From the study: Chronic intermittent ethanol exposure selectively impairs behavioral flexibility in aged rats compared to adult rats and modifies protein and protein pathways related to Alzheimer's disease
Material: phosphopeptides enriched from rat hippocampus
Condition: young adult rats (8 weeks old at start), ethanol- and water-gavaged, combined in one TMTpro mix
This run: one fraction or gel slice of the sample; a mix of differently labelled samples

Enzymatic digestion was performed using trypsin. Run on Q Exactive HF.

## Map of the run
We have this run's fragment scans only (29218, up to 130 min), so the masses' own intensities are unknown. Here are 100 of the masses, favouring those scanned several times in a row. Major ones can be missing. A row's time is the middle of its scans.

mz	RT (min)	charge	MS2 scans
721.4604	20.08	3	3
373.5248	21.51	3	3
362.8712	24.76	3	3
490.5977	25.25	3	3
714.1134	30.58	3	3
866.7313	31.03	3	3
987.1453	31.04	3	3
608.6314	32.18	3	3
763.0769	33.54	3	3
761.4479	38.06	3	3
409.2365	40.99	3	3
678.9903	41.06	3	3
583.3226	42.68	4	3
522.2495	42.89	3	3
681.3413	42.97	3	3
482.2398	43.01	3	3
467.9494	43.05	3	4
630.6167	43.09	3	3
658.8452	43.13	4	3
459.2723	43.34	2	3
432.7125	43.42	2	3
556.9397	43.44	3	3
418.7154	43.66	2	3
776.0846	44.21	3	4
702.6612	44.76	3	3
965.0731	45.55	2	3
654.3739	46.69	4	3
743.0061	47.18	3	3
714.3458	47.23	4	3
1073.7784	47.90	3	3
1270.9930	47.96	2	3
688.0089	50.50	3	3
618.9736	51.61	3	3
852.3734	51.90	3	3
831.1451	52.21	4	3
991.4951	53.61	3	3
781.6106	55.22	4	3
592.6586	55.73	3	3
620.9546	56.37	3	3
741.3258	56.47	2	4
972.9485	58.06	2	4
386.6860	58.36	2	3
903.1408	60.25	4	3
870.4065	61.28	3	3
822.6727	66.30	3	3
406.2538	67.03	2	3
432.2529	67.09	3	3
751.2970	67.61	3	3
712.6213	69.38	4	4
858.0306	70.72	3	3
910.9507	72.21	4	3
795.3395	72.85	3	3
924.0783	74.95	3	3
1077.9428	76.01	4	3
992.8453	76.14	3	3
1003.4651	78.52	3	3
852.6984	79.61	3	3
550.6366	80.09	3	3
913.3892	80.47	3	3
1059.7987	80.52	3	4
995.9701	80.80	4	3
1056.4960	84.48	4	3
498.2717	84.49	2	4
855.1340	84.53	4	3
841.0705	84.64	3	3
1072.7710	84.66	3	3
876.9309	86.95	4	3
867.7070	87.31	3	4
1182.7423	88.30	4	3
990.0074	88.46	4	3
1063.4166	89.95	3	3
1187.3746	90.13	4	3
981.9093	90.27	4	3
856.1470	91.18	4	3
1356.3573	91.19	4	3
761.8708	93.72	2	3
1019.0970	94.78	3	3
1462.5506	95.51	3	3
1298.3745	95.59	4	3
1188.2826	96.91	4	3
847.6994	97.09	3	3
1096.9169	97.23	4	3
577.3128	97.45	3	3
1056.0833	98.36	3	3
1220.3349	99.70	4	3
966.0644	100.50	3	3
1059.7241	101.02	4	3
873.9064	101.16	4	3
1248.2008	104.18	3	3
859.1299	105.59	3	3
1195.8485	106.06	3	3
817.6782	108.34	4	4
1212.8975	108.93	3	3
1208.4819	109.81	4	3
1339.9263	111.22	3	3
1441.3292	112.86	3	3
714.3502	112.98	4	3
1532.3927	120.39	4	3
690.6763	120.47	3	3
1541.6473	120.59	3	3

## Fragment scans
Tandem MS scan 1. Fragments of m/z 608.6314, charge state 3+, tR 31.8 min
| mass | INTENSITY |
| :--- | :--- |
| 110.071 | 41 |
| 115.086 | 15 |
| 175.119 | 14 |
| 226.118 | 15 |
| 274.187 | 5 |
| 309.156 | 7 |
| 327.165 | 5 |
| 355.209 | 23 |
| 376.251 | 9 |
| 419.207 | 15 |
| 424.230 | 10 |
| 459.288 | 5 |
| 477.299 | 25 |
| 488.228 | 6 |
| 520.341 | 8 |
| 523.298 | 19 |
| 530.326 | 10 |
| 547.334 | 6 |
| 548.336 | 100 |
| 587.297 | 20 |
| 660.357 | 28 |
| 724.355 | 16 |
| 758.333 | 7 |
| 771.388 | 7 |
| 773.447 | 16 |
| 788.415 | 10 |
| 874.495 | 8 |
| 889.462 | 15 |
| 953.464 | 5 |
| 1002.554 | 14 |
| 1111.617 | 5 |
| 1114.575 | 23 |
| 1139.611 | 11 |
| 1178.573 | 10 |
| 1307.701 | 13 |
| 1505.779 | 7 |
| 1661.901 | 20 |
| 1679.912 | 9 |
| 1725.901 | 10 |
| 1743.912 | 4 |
Best candidate: [TMTpro]-ATAPQTQHVS[Phospho]PM[Oxidation]R
Assignment confidence: high
Could also be: none
Source protein: Pyrroline-5-carboxylate reductase 3 (Pycr3, A0A8I5Y6S6)
Interpreted peaks: imm H 110.071; y1 175.119; PQ internal 226.118; PQT-H2O internal 309.156; PQT internal 327.165; y3-CH4SO 355.209; b1 376.251; y3 419.207; b2-H2O 459.288; b2 477.299; y4-H3PO4 488.228; a3 520.341; b3-H2O 530.326; b3 548.336; y5-H3PO4 587.297; y6-H3PO4 724.355; y6-CH4SO 758.333; b5 773.447; b6 874.495; y8-H3PO4 953.464; b7 1002.554; a8 1111.617; b8 1139.611; y10-H3PO4 1178.573; b10-H3PO4 1307.701

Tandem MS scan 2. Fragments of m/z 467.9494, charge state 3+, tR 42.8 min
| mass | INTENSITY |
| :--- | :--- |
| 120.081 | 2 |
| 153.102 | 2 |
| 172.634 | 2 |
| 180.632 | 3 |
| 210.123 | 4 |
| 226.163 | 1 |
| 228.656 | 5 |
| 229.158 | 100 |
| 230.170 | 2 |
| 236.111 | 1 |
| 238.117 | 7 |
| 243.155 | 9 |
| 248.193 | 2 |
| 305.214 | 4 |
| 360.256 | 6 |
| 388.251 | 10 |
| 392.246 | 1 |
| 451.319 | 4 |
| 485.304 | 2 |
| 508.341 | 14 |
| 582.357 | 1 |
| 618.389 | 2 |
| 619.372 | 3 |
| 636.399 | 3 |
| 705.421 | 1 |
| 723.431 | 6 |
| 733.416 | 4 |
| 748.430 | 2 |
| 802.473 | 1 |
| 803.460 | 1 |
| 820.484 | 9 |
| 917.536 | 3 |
Best candidate: [TMTpro]-T[Dehydrated]PPPSQGK[TMTpro]
Assignment confidence: fairly high
Could also be: none
Source protein: Myelin basic protein (Mbp, P02688)
Interpreted peaks: y1++ 226.163; cleaved tag 305.214; a1 360.256; b1 388.251; y1 451.319; b2 485.304; y2 508.341; b3 582.357; y3-H2O 618.389; y3-NH3 619.372; y3 636.399; y4-H2O 705.421; y4 723.431; b5-H2O 748.430; y5-H2O 802.473; y5-NH3 803.460; y5 820.484; y6 917.536

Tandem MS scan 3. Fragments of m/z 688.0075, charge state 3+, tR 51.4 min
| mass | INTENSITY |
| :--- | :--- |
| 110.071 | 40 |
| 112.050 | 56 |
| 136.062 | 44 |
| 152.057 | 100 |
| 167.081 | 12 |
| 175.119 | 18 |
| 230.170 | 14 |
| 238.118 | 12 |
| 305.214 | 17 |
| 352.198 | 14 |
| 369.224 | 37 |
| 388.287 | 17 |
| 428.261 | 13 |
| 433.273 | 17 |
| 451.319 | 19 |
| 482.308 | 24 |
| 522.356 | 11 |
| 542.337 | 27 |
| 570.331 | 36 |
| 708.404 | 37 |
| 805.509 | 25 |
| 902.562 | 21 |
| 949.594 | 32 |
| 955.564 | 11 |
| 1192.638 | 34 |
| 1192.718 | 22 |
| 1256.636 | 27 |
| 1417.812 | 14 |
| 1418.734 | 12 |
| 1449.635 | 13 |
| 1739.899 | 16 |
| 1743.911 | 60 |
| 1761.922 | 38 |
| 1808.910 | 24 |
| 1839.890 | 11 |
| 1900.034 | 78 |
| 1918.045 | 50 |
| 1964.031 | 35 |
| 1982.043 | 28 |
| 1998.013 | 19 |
Best candidate: [TMTpro]-AQRPPEGM[Oxidation]S[Phospho]PELPPR
Assignment confidence: fairly high
Could also be: none
Source protein: non-specific serine/threonine protein kinase (rCG_54042, A6JB87)
Interpreted peaks: y1 175.119; cleaved tag 305.214; y3-NH3 352.198; y3 369.224; y4 482.308; y6 708.404; b9-H3PO4 1256.636

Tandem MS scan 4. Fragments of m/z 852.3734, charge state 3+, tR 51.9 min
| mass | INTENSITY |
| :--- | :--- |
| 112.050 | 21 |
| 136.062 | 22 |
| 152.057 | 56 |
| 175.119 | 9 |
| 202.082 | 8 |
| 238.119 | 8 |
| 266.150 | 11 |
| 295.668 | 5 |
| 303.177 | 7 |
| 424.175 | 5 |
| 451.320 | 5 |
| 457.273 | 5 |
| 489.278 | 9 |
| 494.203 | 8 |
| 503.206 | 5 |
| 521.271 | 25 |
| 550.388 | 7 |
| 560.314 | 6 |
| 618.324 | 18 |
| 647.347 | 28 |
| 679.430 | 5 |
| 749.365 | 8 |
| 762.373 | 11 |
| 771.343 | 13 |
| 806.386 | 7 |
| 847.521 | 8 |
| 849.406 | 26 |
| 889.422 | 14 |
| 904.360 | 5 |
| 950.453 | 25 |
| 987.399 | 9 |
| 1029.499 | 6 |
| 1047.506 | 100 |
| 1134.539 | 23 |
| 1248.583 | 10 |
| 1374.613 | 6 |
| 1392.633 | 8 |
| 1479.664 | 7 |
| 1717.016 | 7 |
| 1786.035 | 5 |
Best candidate: [TMTpro]-M[Oxidation]S[Phospho]PMGTASGSNSPTSDSASVQR
Assignment confidence: high
Could also be: none
Source protein: AN1-type zinc finger protein 5 (Zfand5, B5DF11)
Interpreted peaks: y1 175.119; SN internal 202.082; y2 303.177; y4 489.278; b2-H3PO4 521.271; y5 560.314; b3-H3PO4 618.324; y6 647.347; b4-H3PO4 749.365; y7 762.373; b5-H3PO4 806.386; y8 849.406; b5 904.360; y9 950.453; b6-H2O 987.399; y10-H2O 1029.499; y10 1047.506; y11 1134.539; y12 1248.583; y14-H2O 1374.613; y14 1392.633; y15 1479.664

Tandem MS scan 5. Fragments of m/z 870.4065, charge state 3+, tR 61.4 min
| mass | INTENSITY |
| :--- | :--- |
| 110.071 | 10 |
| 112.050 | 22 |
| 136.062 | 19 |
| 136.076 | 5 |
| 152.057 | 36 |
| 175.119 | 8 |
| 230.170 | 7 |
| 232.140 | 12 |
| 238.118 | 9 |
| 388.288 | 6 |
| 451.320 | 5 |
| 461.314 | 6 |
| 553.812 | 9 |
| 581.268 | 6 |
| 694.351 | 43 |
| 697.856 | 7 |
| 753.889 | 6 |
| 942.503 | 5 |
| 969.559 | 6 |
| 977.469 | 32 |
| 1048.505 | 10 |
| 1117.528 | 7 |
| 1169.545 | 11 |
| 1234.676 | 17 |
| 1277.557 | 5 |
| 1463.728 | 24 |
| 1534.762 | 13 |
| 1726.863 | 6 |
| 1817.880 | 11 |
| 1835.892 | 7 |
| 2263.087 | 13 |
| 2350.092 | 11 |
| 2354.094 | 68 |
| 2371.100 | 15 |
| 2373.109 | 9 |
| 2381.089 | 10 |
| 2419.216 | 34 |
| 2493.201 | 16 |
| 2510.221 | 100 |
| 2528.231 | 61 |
Best candidate: [TMTpro]-RPWPQHQC[Carbamidomethyl]S[Phospho]APADLGYEGR
Assignment confidence: high
Could also be: none
Source protein: Protein phosphatase 1E (Ppm1e, Q80Z30)
Interpreted peaks: imm H 110.071; imm Y 136.076; y1 175.119; y2 232.140; b1 461.314; b6++ 553.812; y5 581.268; y6 694.351; b8++ 697.856; b5 969.559; y9 977.469; y10 1048.505; y11-H3PO4 1117.528; b7 1234.676; y12-H3PO4 1277.557; b9-H3PO4 1463.728; b10-H3PO4 1534.762; b13-H3PO4 1817.880

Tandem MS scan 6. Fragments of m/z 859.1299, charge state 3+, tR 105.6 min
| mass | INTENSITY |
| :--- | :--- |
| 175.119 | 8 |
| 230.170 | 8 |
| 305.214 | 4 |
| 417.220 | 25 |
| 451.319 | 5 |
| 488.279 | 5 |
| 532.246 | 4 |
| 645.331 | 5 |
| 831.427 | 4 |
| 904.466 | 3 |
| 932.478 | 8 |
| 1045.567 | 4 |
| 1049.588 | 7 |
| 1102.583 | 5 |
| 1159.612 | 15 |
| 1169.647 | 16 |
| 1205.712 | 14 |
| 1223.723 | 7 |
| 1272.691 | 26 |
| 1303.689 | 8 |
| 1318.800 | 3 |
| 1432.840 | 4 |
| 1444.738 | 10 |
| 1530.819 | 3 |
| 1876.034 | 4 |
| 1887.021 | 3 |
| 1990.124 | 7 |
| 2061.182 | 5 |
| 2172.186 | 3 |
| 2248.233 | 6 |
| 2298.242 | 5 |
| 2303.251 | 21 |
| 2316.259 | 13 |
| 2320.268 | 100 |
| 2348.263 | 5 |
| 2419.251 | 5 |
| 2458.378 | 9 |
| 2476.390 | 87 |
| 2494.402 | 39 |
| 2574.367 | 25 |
Best candidate: [TMTpro]-GGS[Phospho]LK[TMTpro]GDIGGLTSVLDNQR
Assignment confidence: high
Could also be: none
Source protein: Voltage-dependent R-type calcium channel subunit alpha (Cacna1e, A0ABK0L5J5)
Interpreted peaks: y1 175.119; cleaved tag 305.214; y3 417.220; b3-H3PO4 488.279; y4 532.246; y5 645.331; y7 831.427; y8 932.478; y9 1045.567; y10 1102.583; y11 1159.612; b7-H3PO4 1205.712; y12 1272.691; b7 1303.689; b8-H3PO4 1318.800; b10-H3PO4 1432.840; y14 1444.738; b10 1530.819; y16 1990.124; b16-H3PO4 2061.182

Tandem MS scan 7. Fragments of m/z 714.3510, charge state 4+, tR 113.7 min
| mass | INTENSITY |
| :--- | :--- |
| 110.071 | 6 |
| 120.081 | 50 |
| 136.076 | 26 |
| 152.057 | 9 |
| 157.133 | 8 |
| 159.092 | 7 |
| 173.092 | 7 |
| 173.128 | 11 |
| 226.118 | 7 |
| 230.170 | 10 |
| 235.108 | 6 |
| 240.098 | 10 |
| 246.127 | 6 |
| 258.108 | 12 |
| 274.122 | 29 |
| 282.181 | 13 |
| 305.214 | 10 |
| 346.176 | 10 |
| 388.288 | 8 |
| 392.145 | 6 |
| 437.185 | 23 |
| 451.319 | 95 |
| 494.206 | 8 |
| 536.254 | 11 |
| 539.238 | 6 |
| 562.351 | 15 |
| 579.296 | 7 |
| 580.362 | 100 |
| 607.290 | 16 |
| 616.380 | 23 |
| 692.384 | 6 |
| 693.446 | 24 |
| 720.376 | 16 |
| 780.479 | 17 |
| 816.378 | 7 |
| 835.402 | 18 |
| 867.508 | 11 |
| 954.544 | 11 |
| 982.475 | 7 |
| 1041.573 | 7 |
Best candidate: LC[Carbamidomethyl]YVALDFEQEMATAASSSSLEK[TMTpro]
Assignment confidence: high
Could also be: none
Source protein: Actin, cytoplasmic 1 (Actb, P60711) (or a close relative)
Interpreted peaks: imm F 120.081; imm Y 136.076; AT internal 173.092; EQ-H2O internal 240.098; a2 246.127; EQ internal 258.108; b2 274.122; cleaved tag 305.214; DFE internal 392.145; b3 437.185; y1 451.319; C[Carbamidomethyl]YVA internal 494.206; b4 536.254; y2-H2O 562.351; a5 579.296; y2 580.362; b5 607.290; a6 692.384; y3 693.446; b6 720.376; y4 780.479; b7 835.402; y5 867.508; y6 954.544; b8 982.475; y7 1041.573

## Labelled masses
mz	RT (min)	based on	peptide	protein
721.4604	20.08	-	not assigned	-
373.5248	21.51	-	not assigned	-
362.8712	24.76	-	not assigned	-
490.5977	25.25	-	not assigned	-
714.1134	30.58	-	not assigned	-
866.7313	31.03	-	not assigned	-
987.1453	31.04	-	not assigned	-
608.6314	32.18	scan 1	[TMTpro]-ATAPQTQHVS[Phospho]PM[Oxidation]R	Pycr3
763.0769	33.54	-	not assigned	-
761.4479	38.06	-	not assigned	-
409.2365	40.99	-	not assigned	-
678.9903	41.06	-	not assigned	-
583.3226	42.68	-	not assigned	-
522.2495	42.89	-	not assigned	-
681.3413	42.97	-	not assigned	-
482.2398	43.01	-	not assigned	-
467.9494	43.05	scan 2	[TMTpro]-T[Dehydrated]PPPSQGK[TMTpro]	Mbp
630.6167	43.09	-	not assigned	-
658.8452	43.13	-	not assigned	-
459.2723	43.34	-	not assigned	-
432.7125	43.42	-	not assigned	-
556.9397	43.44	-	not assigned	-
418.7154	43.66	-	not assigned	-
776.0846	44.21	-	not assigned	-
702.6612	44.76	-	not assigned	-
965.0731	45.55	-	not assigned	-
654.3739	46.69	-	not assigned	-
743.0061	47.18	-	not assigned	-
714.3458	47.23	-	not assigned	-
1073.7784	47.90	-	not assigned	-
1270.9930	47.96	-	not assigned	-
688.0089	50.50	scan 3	[TMTpro]-AQRPPEGM[Oxidation]S[Phospho]PELPPR	non-specific serine/threonine protein kinase (A6JB87)
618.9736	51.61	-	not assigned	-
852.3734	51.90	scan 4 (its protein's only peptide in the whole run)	[TMTpro]-M[Oxidation]S[Phospho]PMGTASGSNSPTSDSASVQR	Zfand5 (rests on one peptide)
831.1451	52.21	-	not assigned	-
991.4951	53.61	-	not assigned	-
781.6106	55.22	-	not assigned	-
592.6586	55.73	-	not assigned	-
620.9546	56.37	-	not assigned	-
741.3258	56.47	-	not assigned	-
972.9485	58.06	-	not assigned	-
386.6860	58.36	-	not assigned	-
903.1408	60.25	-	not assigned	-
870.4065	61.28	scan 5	[TMTpro]-RPWPQHQC[Carbamidomethyl]S[Phospho]APADLGYEGR	Ppm1e
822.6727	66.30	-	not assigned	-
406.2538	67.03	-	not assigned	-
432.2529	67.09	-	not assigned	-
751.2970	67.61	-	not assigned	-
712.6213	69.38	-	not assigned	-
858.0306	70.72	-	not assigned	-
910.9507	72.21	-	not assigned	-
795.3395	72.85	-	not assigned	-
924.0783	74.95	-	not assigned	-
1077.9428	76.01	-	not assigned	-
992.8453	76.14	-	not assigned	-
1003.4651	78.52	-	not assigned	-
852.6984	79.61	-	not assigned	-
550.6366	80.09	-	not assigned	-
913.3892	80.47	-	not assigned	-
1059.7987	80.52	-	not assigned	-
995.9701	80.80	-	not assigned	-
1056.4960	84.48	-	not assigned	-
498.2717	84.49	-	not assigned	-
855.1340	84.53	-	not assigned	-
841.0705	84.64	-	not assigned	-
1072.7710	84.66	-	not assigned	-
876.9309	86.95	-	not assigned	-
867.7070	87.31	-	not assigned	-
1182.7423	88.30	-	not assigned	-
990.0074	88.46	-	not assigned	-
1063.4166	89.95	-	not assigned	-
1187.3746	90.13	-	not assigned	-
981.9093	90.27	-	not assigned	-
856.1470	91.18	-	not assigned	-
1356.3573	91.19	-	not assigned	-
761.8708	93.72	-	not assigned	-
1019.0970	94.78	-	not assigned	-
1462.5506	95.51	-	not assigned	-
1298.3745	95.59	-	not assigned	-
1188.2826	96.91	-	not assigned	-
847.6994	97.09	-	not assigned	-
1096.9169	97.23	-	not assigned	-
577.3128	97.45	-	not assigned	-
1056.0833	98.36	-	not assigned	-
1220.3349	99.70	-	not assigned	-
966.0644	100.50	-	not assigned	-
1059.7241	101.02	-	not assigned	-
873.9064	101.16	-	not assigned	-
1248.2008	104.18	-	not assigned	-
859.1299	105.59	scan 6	[TMTpro]-GGS[Phospho]LK[TMTpro]GDIGGLTSVLDNQR	Cacna1e
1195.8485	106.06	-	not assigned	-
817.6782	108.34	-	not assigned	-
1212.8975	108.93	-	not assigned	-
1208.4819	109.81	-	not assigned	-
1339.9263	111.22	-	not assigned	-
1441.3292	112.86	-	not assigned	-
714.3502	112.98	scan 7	LC[Carbamidomethyl]YVALDFEQEMATAASSSSLEK[TMTpro]	Actb (or a close relative)
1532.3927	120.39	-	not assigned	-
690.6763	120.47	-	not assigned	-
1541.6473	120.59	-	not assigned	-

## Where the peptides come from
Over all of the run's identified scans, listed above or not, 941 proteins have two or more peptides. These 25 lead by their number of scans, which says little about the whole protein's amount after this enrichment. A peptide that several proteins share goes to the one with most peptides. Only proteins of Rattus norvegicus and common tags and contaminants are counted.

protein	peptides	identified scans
Myelin basic protein (Mbp, P02688)	21	129
Microtubule-associated protein 2 (Map2, P15146)	33	68
Microtubule-associated protein 1A (Map1a, P34926)	38	66
Microtubule-associated protein 1B (Map1b, P15205)	33	58
Tubulin alpha-1A chain (Tuba1a, P68370) (or a close relative)	16	52
2',3'-cyclic-nucleotide 3'-phosphodiesterase (Cnp, P13233)	20	45
Protein kinase C gamma type (Prkcg, P63319)	9	40
Protein bassoon (Bsn, O88778)	28	33
Spectrin beta chain (Sptbn1, A6JQC5)	28	33
Serine/arginine repetitive matrix 2 (Srrm2, A0A8I6A2Y2)	26	33
Ankyrin 2 (Ank2, F1M9N9)	25	33
Protein piccolo (Pclo, Q9JKS6)	18	31
Protein NDRG2 (Ndrg2, Q8VBU2)	6	28
Dihydropyrimidinase-related protein 2 (Dpysl2, A0A8I6ANE0)	18	27
Synapsin-1 (Syn1, P09951)	17	27
SH3-containing GRB2-like protein 3-interacting protein 1 (Sgip1, P0DJJ3)	15	25
Microtubule-associated protein tau (Mapt, P19332)	14	25
Actin, cytoplasmic 1 (Actb, P60711)	14	24
CRACD like (Cracdl, A0A8I6AQQ3)	8	24
Spectrin alpha chain, non-erythrocytic 1 (Sptan1, P16086)	20	23
RCG40012, isoform CRA_a (Pgm2l1, A6I6M0)	3	23
Synapsin-2 (Syn2, Q63537)	14	22
Dmx-like 2 (Dmxl2, F1M3W5)	13	22
Ras/Rap GTPase-activating protein SynGAP (Syngap1, Q9QUH6)	11	22
SRC kinase signaling inhibitor 1 (Srcin1, Q9QXY2)	18	21